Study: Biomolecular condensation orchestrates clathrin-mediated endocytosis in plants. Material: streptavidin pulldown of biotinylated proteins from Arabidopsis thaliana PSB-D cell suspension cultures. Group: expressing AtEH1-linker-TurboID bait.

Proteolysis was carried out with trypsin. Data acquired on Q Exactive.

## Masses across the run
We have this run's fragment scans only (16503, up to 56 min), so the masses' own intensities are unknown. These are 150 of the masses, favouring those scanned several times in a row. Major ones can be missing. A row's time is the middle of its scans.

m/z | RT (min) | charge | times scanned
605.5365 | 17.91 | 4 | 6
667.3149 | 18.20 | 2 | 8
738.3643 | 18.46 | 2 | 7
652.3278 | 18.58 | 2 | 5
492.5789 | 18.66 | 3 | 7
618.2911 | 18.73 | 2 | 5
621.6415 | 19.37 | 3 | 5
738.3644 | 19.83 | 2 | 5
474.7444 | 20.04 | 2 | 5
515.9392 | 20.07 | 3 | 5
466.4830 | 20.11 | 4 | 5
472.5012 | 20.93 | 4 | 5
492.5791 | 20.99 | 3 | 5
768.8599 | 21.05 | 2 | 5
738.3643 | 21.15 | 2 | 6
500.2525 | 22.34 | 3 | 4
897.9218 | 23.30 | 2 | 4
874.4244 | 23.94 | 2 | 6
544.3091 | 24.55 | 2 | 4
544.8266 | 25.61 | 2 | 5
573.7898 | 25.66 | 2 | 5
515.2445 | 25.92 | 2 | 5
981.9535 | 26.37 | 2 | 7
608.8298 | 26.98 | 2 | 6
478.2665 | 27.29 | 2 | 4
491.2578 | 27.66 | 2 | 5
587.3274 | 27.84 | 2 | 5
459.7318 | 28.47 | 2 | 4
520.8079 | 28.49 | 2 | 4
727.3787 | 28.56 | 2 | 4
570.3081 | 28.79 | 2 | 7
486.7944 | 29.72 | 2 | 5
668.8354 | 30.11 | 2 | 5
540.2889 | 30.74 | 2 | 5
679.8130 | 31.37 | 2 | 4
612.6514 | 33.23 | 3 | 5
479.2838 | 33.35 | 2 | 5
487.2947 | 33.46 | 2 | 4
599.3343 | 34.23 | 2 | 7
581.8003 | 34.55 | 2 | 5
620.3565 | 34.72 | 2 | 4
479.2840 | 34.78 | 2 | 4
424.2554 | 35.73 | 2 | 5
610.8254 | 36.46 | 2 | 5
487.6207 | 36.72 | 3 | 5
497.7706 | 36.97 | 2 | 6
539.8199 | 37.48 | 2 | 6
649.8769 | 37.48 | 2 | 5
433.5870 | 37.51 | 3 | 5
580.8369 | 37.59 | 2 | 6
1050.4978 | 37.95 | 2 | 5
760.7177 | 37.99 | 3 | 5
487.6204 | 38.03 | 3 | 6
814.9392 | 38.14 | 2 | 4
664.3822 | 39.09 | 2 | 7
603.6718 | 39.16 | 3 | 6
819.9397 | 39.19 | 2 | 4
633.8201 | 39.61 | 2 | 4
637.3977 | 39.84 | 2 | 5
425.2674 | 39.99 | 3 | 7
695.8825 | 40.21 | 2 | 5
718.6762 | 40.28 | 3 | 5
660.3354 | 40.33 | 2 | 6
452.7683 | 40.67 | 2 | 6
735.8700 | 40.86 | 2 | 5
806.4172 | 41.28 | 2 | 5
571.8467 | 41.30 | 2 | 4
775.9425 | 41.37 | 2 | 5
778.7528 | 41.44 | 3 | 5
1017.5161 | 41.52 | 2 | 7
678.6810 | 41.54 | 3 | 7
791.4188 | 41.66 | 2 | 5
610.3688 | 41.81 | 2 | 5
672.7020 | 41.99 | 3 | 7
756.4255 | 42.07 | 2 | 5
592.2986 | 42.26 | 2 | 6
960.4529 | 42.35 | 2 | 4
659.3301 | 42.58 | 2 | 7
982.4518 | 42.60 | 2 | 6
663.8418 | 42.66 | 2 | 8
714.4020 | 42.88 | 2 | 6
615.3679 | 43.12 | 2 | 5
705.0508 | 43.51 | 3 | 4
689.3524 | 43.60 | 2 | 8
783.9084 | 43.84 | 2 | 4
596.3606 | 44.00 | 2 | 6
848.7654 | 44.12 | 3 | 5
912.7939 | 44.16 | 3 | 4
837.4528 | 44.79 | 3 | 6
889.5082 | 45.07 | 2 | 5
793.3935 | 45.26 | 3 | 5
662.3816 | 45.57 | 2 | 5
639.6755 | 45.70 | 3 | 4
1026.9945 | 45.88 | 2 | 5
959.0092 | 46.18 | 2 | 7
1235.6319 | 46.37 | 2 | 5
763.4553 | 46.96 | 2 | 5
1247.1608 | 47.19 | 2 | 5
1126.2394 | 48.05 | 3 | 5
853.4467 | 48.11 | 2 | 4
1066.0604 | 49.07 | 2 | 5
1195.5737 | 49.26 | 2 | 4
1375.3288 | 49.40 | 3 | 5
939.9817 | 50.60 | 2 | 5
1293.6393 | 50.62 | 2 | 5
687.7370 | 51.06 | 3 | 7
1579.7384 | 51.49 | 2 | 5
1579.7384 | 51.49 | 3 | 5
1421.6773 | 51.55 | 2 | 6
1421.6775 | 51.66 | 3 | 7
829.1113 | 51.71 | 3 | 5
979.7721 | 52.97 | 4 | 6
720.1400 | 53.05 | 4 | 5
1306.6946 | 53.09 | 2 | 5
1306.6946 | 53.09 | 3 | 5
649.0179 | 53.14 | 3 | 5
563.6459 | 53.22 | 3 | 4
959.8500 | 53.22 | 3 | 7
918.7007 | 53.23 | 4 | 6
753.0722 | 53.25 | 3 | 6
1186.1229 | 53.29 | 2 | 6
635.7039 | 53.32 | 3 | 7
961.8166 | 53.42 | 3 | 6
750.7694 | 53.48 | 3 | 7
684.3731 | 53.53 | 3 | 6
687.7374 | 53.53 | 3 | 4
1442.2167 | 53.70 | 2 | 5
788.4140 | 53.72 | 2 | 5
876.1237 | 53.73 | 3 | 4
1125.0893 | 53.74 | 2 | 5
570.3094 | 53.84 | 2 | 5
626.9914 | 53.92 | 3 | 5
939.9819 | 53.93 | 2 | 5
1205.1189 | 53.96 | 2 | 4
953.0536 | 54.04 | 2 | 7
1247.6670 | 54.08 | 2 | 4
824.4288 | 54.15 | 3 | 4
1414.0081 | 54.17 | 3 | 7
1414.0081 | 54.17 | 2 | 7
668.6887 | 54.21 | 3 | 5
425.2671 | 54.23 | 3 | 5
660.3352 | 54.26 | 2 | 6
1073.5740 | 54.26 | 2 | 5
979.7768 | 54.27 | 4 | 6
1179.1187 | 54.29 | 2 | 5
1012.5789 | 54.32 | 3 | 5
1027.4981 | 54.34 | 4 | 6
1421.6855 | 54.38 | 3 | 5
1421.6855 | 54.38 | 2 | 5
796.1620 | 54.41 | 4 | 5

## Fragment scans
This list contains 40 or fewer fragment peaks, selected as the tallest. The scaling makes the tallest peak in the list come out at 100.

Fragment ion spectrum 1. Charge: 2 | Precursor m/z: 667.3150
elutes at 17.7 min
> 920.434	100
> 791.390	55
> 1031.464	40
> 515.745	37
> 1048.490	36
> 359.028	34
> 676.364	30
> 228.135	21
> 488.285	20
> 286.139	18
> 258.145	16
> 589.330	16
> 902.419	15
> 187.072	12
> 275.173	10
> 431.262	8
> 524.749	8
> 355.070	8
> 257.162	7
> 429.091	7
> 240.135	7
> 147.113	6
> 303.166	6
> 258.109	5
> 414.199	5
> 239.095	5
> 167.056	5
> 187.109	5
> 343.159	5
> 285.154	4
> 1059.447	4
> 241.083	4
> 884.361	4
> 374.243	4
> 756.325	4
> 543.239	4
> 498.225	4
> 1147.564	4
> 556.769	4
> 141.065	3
Peptide call: ADVQEDSTGGVQK 99%
Labelled peaks: 147.113 [y1]; 275.173 [y2]; 374.243 [y3]; 431.262 [y4]; 488.285 [y5]; 589.330 [y6]; 676.364 [y7]; 791.390 [y8]; 920.434 [y9]; 1048.490 [y10]; 524.749 [y10^2]; 1147.564 [y11]; 187.072 [b2]; 286.139 [b3]; 414.199 [b4]; 543.239 [b5]; 257.162 [y2-18]; 902.419 [y9-18]; 1031.464 [y10-17]; 515.745 [y10-18^2]; 258.145 [a3]; 228.135 [int. VQ]; 258.109 [int. QE]; 285.154 [int. GVQ]

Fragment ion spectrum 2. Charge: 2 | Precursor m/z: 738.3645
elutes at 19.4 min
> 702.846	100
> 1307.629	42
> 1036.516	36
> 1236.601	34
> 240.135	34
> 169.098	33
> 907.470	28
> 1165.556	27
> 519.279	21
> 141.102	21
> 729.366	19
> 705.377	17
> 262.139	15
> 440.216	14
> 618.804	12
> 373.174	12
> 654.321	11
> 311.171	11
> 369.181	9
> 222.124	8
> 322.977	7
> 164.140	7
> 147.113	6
Peptide call: APAAEETTSVKEDK 99%
Labelled peaks: 147.113 [y1]; 262.139 [y2]; 519.279 [y4]; 705.377 [y6]; 907.470 [y8]; 1036.516 [y9]; 1165.556 [y10]; 1236.601 [y11]; 618.804 [y11^2]; 1307.629 [y12]; 654.321 [y12^2]; 702.846 [y13^2]; 169.098 [b2]; 240.135 [b3]; 311.171 [b4]; 440.216 [b5]; 373.174 [y3-18]; 222.124 [b3-18]; 141.102 [a2]; 729.366 [precursor-18^2]

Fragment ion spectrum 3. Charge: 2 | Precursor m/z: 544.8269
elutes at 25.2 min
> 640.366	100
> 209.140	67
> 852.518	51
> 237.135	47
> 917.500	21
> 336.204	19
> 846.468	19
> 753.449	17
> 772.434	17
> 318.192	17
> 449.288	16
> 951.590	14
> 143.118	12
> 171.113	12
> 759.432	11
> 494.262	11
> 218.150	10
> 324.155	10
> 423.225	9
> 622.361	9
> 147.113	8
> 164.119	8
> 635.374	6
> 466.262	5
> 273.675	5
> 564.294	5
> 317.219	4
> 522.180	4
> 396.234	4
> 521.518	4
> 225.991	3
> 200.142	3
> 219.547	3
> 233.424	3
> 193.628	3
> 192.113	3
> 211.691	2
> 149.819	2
Peptide call: HVVLPPEVAK 99%
Labelled peaks: 147.113 [y1]; 218.150 [y2]; 317.219 [y3]; 640.366 [y6]; 753.449 [y7]; 852.518 [y8]; 951.590 [y9]; 237.135 [b2]; 336.204 [b3]; 449.288 [b4]; 273.675 [b5^2]; 772.434 [b7]; 200.142 [y2-18]; 622.361 [y6-18]; 318.192 [b3-18]; 209.140 [a2]; 143.118 [int. VA-28]; 171.113 [int. VA]; 324.155 [int. PPE]; 423.225 [int. PPEV]; 494.262 [int. PPEVA]

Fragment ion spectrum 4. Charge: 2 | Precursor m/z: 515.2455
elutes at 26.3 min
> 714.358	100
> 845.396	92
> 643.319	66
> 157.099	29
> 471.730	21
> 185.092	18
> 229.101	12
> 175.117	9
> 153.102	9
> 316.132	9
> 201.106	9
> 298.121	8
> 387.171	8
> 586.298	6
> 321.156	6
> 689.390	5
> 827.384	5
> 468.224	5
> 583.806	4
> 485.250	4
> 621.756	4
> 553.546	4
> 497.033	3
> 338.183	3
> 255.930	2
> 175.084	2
Peptide call: SPMAGTFYR 99%
Labelled peaks: 175.117 [y1]; 338.183 [y2]; 485.250 [y3]; 586.298 [y4]; 643.319 [y5]; 714.358 [y6]; 845.396 [y7]; 471.730 [y8^2]; 185.092 [b2]; 316.132 [b3]; 387.171 [b4]; 321.156 [y2-17]; 468.224 [y3-17]; 827.384 [y7-18]; 298.121 [b3-18]; 157.099 [a2]; 201.106 [int. PM-28]; 229.101 [int. PM]

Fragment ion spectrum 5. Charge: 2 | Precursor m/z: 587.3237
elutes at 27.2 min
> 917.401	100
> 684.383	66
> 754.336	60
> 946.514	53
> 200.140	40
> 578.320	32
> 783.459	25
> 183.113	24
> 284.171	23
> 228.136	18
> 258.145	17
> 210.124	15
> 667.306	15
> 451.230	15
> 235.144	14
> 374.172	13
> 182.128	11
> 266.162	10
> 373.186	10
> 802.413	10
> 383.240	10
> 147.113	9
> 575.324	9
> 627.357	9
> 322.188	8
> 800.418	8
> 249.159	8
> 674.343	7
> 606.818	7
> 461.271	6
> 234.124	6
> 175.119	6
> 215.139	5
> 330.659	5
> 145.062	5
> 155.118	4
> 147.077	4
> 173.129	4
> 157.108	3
Peptide call: QVYVGPFVHK 99%
Labelled peaks: 147.113 [y1]; 284.171 [y2]; 383.240 [y3]; 627.357 [y5]; 684.383 [y6]; 783.459 [y7]; 946.514 [y8]; 228.136 [b2]; 266.162 [y2-18]; 210.124 [b2-18]; 373.186 [b3-18]; 374.172 [b3-17]; 200.140 [a2]; 578.320 [precursor-18^2]

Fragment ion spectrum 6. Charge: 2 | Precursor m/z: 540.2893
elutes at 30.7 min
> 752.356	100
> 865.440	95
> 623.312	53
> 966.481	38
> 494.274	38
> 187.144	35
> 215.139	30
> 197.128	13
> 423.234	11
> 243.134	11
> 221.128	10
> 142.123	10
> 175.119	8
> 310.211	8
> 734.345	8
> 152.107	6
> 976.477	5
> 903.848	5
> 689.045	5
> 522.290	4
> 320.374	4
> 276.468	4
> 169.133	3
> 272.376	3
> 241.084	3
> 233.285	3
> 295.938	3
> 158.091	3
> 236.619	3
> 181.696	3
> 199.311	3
Peptide call: LTIEEATFR 99%
Labelled peaks: 175.119 [y1]; 423.234 [y3]; 494.274 [y4]; 623.312 [y5]; 752.356 [y6]; 865.440 [y7]; 966.481 [y8]; 215.139 [b2]; 158.091 [y1-17]; 734.345 [y6-18]; 197.128 [b2-18]; 310.211 [b3-18]; 187.144 [a2]; 243.134 [int. IE]

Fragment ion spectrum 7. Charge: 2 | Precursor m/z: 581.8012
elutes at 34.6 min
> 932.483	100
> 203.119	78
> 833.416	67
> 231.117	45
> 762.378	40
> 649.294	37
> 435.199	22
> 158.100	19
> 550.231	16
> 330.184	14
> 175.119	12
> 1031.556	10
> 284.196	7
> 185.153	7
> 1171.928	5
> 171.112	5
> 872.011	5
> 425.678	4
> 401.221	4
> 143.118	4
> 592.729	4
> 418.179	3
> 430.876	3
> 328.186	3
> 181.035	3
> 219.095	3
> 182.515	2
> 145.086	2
Peptide call: MVVALVDMER 99%
Labelled peaks: 175.119 [y1]; 435.199 [y3]; 550.231 [y4]; 649.294 [y5]; 762.378 [y6]; 833.416 [y7]; 932.483 [y8]; 1031.556 [y9]; 231.117 [b2]; 330.184 [b3]; 401.221 [b4]; 418.179 [y3-17]; 203.119 [a2]; 143.118 [int. VA-28]; 171.112 [int. VA]; 284.196 [int. VAL]; 328.186 [int. LVD]

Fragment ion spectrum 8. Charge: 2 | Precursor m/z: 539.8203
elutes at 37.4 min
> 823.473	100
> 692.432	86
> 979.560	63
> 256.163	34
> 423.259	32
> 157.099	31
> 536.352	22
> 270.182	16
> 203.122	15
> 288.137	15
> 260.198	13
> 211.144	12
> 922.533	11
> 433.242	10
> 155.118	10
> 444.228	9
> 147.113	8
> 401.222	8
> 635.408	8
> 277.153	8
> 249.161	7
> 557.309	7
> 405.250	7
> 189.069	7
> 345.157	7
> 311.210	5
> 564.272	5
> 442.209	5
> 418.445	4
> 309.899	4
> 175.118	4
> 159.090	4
Peptide call: VGVMGVIYLK 99%
Labelled peaks: 147.113 [y1]; 260.198 [y2]; 423.259 [y3]; 536.352 [y4]; 635.408 [y5]; 692.432 [y6]; 823.473 [y7]; 922.533 [y8]; 979.560 [y9]; 157.099 [b2]; 256.163 [b3]; 444.228 [b5]; 405.250 [y3-18]; 189.069 [int. MG]; 249.161 [int. IY-28]; 270.182 [int. GVI]; 277.153 [int. IY]; 288.137 [int. GVM]; 345.157 [int. GVMG]; 401.222 [int. MGVI]; 433.242 [int. GVIY]

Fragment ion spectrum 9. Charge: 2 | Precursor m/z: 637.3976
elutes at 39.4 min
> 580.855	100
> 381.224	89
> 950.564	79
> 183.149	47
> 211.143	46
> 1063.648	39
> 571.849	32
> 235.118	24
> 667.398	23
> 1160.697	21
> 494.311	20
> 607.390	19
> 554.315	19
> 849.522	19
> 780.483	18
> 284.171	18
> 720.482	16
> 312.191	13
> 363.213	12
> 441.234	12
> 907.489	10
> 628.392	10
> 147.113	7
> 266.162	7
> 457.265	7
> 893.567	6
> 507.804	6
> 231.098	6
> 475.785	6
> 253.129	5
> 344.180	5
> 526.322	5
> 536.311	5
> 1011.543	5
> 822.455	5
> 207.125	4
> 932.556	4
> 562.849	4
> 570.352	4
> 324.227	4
Peptide call: IPLTELLLPHK 99%
Labelled peaks: 147.113 [y1]; 284.171 [y2]; 381.224 [y3]; 494.311 [y4]; 607.390 [y5]; 720.482 [y6]; 849.522 [y7]; 950.564 [y8]; 475.785 [y8^2]; 1063.648 [y9]; 1160.697 [y10]; 580.855 [y10^2]; 211.143 [b2]; 324.227 [b3]; 554.315 [b5]; 667.398 [b6]; 780.483 [b7]; 893.567 [b8]; 266.162 [y2-18]; 363.213 [y3-18]; 932.556 [y8-18]; 571.849 [y10-18^2]; 536.311 [b5-18]; 183.149 [a2]; 526.322 [a5]; 628.392 [precursor-18^2]; 207.125 [int. PH-28]; 231.098 [int. TE]; 235.118 [int. PH]; 312.191 [int. PLT]; 344.180 [int. LTE]; 441.234 [int. PLTE]; 457.265 [int. LTEL]

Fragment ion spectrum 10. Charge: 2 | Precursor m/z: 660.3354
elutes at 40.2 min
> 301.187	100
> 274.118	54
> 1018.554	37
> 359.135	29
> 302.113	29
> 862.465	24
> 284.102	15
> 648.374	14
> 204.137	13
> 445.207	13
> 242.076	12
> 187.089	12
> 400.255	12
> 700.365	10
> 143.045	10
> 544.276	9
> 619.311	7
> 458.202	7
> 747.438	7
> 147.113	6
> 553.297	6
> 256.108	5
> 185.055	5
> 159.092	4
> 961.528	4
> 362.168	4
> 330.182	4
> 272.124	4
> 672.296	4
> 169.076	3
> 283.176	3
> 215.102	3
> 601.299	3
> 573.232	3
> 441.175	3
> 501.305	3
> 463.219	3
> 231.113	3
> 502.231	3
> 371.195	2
Peptide call: DWGVDVFTVPGK 99%
Labelled peaks: 147.113 [y1]; 204.137 [y2]; 301.187 [y3]; 400.255 [y4]; 501.305 [y5]; 648.374 [y6]; 747.438 [y7]; 862.465 [y8]; 961.528 [y9]; 1018.554 [y10]; 302.113 [b2]; 359.135 [b3]; 458.202 [b4]; 573.232 [b5]; 672.296 [b6]; 283.176 [y3-18]; 284.102 [b2-18]; 274.118 [a2]; 215.102 [int. VD]; 272.124 [int. GVD]; 362.168 [int. DVF]; 371.195 [int. GVDV]; 463.219 [int. DVFT]; 159.092 [immonium W]

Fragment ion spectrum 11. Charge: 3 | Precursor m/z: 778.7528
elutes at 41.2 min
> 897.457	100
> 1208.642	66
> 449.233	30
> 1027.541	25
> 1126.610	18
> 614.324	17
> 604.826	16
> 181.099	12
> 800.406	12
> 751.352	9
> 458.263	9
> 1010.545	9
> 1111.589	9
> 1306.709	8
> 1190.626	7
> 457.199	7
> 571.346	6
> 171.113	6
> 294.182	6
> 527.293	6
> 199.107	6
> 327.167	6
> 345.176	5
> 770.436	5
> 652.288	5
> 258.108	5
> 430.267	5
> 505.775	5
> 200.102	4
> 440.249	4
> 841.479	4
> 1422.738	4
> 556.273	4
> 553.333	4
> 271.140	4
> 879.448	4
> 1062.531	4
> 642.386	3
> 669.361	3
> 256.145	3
Peptide call: IGSSLIAQAADVPTLPWSGSHVK 99%
Labelled peaks: 527.293 [y5]; 614.324 [y6]; 800.406 [y7]; 897.457 [y8]; 449.233 [y8^2]; 1010.545 [y9]; 505.775 [y9^2]; 1111.589 [y10]; 1208.642 [y11]; 604.826 [y11^2]; 1422.738 [y13]; 171.113 [b2]; 345.176 [b4]; 458.263 [b5]; 571.346 [b6]; 642.386 [b7]; 770.436 [b8]; 841.479 [b9]; 1027.541 [b11]; 1126.610 [b12]; 879.448 [y8-18]; 1190.626 [y11-18]; 327.167 [b4-18]; 440.249 [b5-18]; 553.333 [b6-18]; 1306.709 [b14-18]; 430.267 [a5]; 181.099 [int. PT-18]; 199.107 [int. PT]; 200.102 [int. AQ]; 258.108 [int. AAD]; 271.140 [int. AQA]; 652.288 [int. PWSGSH]

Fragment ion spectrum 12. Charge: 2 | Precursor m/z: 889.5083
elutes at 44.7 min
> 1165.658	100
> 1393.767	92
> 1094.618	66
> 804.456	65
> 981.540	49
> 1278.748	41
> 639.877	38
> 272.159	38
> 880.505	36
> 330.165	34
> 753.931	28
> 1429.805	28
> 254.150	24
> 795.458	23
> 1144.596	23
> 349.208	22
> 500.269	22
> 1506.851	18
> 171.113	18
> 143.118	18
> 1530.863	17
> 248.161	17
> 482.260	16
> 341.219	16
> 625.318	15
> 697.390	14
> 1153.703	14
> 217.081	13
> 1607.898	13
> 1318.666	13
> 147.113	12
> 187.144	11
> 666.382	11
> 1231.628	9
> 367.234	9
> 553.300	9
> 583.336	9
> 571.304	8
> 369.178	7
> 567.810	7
Peptide call: GITIDIALWK[Trimethyl]FETTK 90%
Labelled peaks: 147.113 [y1]; 248.161 [y2]; 349.208 [y3]; 625.318 [y5]; 795.458 [y6]; 981.540 [y7]; 1094.618 [y8]; 1165.658 [y9]; 583.336 [y9^2]; 1278.748 [y10]; 639.877 [y10^2]; 1393.767 [y11]; 697.390 [y11^2]; 1506.851 [y12]; 753.931 [y12^2]; 1607.898 [y13]; 804.456 [y13^2]; 171.113 [b2]; 272.159 [b3]; 500.269 [b5]; 1153.703 [b10]; 1429.805 [b12]; 1530.863 [b13]; 254.150 [b3-18]; 367.234 [b4-18]; 482.260 [b5-18]; 666.382 [b7-18]; 143.118 [a2]; 880.505 [precursor-18^2]; 330.165 [int. TID]

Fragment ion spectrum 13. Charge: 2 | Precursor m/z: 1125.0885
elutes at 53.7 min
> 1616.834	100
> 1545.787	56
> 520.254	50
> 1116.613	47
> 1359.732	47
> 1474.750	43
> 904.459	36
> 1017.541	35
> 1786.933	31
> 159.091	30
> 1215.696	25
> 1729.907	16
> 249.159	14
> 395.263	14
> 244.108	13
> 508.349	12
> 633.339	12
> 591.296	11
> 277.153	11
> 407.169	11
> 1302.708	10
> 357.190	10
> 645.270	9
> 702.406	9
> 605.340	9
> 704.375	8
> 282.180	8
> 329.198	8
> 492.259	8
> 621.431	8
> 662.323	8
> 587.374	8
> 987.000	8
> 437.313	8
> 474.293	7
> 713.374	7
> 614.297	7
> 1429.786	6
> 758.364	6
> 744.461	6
Peptide call: LYWGIAADGSVVISDDLDVIK 99%
Labelled peaks: 474.293 [y4]; 587.374 [y5]; 702.406 [y6]; 904.459 [y8]; 1017.541 [y9]; 1116.613 [y10]; 1215.696 [y11]; 1302.708 [y12]; 1359.732 [y13]; 1474.750 [y14]; 1545.787 [y15]; 1616.834 [y16]; 1729.907 [y17]; 1786.933 [y18]; 987.000 [y19^2]; 277.153 [b2]; 520.254 [b4]; 633.339 [b5]; 704.375 [b6]; 249.159 [a2]; 492.259 [a4]; 605.340 [a5]; 244.108 [int. WG]; 357.190 [int. WGI]; 407.169 [int. YWG]; 159.091 [immonium W]

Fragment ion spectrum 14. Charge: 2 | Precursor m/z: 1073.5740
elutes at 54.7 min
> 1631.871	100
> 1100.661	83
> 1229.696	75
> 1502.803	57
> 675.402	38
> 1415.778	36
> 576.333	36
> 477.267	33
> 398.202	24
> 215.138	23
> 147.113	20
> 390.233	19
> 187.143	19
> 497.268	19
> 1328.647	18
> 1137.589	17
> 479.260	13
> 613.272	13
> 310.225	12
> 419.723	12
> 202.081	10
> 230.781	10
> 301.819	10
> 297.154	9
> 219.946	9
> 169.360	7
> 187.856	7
Peptide call: TINSVESWEGGVLVVVSGSVK 99%
Labelled peaks: 147.113 [y1]; 390.233 [y4]; 477.267 [y5]; 576.333 [y6]; 675.402 [y7]; 1100.661 [y12]; 1229.696 [y13]; 1415.778 [y14]; 1502.803 [y15]; 1631.871 [y16]; 215.138 [b2]; 398.202 [b4-18]; 497.268 [b5-18]; 187.143 [a2]; 202.081 [int. NS]

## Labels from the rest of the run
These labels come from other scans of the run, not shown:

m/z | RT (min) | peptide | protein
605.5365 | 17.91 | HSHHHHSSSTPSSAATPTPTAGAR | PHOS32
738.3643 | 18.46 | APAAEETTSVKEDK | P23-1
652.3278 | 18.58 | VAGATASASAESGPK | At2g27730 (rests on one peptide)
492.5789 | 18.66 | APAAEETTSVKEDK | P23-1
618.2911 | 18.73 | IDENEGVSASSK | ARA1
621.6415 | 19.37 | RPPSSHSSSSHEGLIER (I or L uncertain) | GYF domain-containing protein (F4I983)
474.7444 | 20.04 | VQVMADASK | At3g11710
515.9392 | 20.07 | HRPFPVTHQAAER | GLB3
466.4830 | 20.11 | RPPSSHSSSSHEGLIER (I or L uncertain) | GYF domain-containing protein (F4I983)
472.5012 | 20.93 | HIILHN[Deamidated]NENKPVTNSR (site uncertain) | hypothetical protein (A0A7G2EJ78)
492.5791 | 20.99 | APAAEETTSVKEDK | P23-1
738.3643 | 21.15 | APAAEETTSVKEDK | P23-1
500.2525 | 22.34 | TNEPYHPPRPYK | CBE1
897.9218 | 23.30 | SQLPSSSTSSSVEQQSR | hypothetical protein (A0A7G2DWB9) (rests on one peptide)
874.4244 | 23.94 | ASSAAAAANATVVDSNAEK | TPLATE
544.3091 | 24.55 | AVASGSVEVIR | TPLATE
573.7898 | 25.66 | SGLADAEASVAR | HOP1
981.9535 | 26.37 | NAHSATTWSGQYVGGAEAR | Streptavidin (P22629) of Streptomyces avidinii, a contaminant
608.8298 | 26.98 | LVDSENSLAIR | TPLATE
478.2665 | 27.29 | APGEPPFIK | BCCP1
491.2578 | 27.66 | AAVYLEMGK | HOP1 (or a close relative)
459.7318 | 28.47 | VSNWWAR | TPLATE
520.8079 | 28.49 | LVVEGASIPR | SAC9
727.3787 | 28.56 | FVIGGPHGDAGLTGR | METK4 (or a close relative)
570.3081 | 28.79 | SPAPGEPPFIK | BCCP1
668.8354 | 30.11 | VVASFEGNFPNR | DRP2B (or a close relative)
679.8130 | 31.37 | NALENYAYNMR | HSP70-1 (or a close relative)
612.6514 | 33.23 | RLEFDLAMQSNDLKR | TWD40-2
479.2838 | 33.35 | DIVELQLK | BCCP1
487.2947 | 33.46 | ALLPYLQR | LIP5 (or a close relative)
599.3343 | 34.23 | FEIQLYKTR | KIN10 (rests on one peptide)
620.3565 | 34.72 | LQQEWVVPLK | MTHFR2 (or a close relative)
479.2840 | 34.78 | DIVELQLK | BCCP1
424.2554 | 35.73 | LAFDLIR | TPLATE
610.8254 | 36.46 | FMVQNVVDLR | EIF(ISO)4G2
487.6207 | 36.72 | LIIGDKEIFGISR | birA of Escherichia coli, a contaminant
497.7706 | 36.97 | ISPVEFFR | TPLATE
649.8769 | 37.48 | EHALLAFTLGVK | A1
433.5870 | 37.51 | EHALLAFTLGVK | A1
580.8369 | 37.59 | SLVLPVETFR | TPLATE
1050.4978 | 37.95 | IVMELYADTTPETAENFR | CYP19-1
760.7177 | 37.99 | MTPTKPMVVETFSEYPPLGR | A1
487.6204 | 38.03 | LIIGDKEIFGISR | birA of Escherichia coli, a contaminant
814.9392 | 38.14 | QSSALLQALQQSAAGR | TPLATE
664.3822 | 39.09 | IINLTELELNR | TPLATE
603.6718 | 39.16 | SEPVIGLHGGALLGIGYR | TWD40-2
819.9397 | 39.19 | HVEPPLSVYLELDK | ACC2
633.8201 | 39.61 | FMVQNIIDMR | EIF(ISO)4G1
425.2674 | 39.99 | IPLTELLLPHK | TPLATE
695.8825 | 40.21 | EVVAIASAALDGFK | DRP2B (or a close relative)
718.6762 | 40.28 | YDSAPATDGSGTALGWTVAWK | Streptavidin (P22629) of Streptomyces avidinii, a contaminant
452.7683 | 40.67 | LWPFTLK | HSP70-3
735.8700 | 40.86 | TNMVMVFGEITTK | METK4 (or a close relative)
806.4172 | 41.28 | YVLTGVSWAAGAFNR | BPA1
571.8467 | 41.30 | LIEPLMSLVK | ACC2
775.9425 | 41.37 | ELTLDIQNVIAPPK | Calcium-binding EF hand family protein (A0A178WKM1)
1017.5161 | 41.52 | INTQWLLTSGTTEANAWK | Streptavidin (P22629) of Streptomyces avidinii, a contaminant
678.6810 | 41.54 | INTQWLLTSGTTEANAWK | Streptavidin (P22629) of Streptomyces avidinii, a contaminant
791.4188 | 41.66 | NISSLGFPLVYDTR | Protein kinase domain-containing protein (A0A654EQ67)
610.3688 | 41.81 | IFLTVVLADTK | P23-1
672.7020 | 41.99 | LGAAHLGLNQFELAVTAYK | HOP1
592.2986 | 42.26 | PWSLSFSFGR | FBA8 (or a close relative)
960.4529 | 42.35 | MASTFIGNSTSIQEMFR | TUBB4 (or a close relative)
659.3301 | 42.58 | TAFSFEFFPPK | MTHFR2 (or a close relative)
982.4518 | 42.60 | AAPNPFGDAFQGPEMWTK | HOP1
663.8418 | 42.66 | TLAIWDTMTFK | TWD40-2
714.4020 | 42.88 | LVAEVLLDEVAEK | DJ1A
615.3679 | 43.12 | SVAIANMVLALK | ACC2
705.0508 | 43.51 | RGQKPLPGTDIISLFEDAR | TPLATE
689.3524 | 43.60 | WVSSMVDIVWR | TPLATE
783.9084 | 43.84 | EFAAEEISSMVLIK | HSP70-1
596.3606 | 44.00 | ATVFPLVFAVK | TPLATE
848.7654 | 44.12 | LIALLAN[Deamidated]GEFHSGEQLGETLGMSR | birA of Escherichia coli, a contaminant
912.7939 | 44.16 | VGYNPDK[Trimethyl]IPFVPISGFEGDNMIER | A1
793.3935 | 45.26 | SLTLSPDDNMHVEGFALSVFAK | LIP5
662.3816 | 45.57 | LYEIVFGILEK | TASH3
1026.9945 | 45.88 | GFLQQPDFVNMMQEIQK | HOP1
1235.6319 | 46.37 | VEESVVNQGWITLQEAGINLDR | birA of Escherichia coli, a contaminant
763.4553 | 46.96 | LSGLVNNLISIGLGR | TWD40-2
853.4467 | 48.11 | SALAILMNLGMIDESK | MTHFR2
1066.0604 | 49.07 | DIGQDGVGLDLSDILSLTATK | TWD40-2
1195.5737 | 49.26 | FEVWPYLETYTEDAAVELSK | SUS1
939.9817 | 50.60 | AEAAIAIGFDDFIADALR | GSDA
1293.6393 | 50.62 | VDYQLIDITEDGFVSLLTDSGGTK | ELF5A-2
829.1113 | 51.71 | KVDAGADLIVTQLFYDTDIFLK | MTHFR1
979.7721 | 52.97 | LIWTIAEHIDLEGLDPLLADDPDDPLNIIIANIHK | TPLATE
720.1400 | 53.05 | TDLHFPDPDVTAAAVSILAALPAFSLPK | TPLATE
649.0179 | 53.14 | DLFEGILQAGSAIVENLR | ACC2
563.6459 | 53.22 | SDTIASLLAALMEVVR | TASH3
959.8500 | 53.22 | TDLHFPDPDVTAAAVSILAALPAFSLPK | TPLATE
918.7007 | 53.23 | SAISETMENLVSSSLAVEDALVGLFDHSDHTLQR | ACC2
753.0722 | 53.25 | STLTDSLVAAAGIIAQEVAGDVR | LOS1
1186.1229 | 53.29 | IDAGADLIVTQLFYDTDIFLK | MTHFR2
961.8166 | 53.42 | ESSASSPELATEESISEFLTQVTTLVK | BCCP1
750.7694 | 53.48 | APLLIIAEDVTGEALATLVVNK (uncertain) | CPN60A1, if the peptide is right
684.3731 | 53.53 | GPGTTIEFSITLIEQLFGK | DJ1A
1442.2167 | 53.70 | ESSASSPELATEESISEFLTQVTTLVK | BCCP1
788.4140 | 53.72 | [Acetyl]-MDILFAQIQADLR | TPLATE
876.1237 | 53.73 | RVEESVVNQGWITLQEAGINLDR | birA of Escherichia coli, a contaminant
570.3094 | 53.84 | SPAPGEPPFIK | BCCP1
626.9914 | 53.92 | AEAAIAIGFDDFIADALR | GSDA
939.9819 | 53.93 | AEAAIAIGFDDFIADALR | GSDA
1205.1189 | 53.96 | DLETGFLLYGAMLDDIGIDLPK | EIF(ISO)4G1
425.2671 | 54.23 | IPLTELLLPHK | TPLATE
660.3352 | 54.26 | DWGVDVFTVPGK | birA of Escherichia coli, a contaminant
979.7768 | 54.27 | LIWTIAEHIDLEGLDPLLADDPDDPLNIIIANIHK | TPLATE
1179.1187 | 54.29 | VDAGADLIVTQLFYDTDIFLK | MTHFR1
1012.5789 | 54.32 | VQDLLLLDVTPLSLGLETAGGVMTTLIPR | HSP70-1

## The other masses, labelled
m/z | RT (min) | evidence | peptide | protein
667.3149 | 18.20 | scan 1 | ADVQEDSTGGVQK | FREE1
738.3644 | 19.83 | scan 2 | APAAEETTSVKEDK | P23-1
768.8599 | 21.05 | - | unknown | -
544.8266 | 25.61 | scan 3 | HVVLPPEVAK | CKS1 (or a close relative)
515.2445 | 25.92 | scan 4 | SPMAGTFYR | BCCP1 (or a close relative)
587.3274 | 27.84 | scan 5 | QVYVGPFVHK | PAB8
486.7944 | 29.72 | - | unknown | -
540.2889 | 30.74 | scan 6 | LTIEEATFR | Calcium-binding EF hand family protein (A0A178WKM1)
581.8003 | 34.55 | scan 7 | MVVALVDMER | DRP2B (or a close relative)
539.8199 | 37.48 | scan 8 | VGVMGVIYLK | hypothetical protein (A0A178UDG0)
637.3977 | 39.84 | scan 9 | IPLTELLLPHK | TPLATE
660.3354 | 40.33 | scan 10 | DWGVDVFTVPGK | birA of Escherichia coli, a contaminant
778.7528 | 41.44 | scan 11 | IGSSLIAQAADVPTLPWSGSHVK | ACC2 (or a close relative)
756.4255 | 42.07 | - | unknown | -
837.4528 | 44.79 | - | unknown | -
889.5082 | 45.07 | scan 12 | GITIDIALWK[Trimethyl]FETTK | A1
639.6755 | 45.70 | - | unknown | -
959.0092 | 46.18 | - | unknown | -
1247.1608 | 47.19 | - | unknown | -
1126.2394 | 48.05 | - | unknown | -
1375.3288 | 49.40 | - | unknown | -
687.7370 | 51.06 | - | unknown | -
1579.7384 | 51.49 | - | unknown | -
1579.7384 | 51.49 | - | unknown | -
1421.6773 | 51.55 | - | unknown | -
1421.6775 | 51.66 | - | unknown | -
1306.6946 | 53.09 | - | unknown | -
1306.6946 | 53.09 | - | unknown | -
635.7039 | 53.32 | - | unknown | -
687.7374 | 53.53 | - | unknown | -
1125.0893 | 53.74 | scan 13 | LYWGIAADGSVVISDDLDVIK | AT4g27450/F27G19_50 (Q93V62)
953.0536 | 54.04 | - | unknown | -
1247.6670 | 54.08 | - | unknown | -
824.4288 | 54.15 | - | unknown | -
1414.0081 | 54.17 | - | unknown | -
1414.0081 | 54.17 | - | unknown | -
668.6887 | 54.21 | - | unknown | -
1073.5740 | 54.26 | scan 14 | TINSVESWEGGVLVVVSGSVK | hypothetical protein (A0A7G2FK04)
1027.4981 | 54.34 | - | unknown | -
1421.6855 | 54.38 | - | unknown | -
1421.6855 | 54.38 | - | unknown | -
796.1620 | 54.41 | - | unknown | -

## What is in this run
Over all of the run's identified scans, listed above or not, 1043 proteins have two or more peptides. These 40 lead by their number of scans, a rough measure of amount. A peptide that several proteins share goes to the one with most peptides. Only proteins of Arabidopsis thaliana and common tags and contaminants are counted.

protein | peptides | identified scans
Protein TPLATE (TPLATE, F4J8D3) | 63 | 333
Acetyl-CoA carboxylase 2 (ACC2, F4I1L3) | 88 | 244
Transducin/WD40 repeat-like superfamily protein (TWD40-2, F4KIH8) | 56 | 198
Hsp70-Hsp90 organizing protein 1 (HOP1, Q9LNB6) | 47 | 156
Uncharacterized protein (AXX17_At3g44830, A0A178V6B2) | 42 | 132
Streptavidin (P22629, Streptomyces avidinii), a common contaminant | 11 | 115
Heat shock 70 kDa protein 1 (HSP70-1, P22953) | 30 | 107
Elongation factor 1-alpha 1 (A1, P0DH99) | 16 | 106
Bifunctional ligase/repressor BirA (birA, P06709, Escherichia coli), a common contaminant | 10 | 106
SH3 domain-containing protein (TASH3, F4IL68) | 36 | 100
Dynamin-2B (DRP2B, Q9LQ55) | 36 | 99
Elongation factor 2 (LOS1, Q9ASR1) | 35 | 84
Calcium-binding EF hand family protein (At1g21630, A0A178WKM1) | 37 | 83
Biotin carboxyl carrier protein of acetyl-CoA carboxylase 1, chloroplastic (BCCP1, Q42533) | 8 | 79
Methylenetetrahydrofolate reductase (NADH) 2 (MTHFR2, O80585) | 25 | 78
Phragmoplastin DRP1C (DRP1C, Q8LF21) | 29 | 74
hypothetical protein (AXX17_At5g56720, A0A178UDG0) | 19 | 73
Probable phosphoinositide phosphatase SAC9 (SAC9, Q7XZU0) | 37 | 70
Protein ESSENTIAL FOR POTEXVIRUS ACCUMULATION 1 (EXA1, Q9FMM3) | 40 | 61
Methylcrotonoyl-CoA carboxylase subunit alpha, mitochondrial (MCCA, Q42523) | 24 | 61
Enhancer of mRNA-decapping protein 4 (VCS, Q9LTT8) | 31 | 59
Clathrin heavy chain 2 (CHC2, Q0WLB5) | 35 | 55
Fructose-bisphosphate aldolase 8, cytosolic (FBA8, Q9LF98) | 20 | 55
Methylenetetrahydrofolate reductase (NADH) 1 (MTHFR1, Q9SE60) | 19 | 53
Co-chaperone protein p23-1 (P23-1, Q8L7U4) | 8 | 53
Ribonuclease TUDOR 1 (TSN1, Q8VZG7) | 25 | 49
Protein HOMOLOG OF MAMMALIAN LYST-INTERACTING PROTEIN 5 (LIP5, Q9SZ15) | 12 | 46
Keratin, type II cytoskeletal 1 (KRT1, P04264, Homo sapiens), a common contaminant | 20 | 43
Pumilio homolog 1 (APUM1, Q9ZW07) | 21 | 42
non-specific serine/threonine protein kinase (Q8RY37) | 22 | 41
Heat shock 70 kDa protein 3 (HSP70-3, O65719) | 16 | 41
Transcription regulator (NOT1, F4HVV6) | 31 | 40
hypothetical protein (AT9943_LOCUS21226, A0A7G2FK04) | 14 | 40
ATP synthase subunit beta-1, mitochondrial (At5g08670, P83483) (or a close relative) | 22 | 39
S-adenosylmethionine synthase 4 (METK4, Q9LUT2) | 16 | 39
AT4g27450/F27G19_50 (At4g27450, Q93V62) | 11 | 39
Eukaryotic translation initiation factor isoform 4G-1 (EIF(ISO)4G1, Q93ZT6) | 18 | 38
Protein DJ-1 homolog A (DJ1A, Q9FPF0) | 8 | 38
Coatomer subunit beta'-2 (At1g52360, Q9C827) | 24 | 37
Tubulin beta-4 chain (TUBB4, P24636) | 15 | 37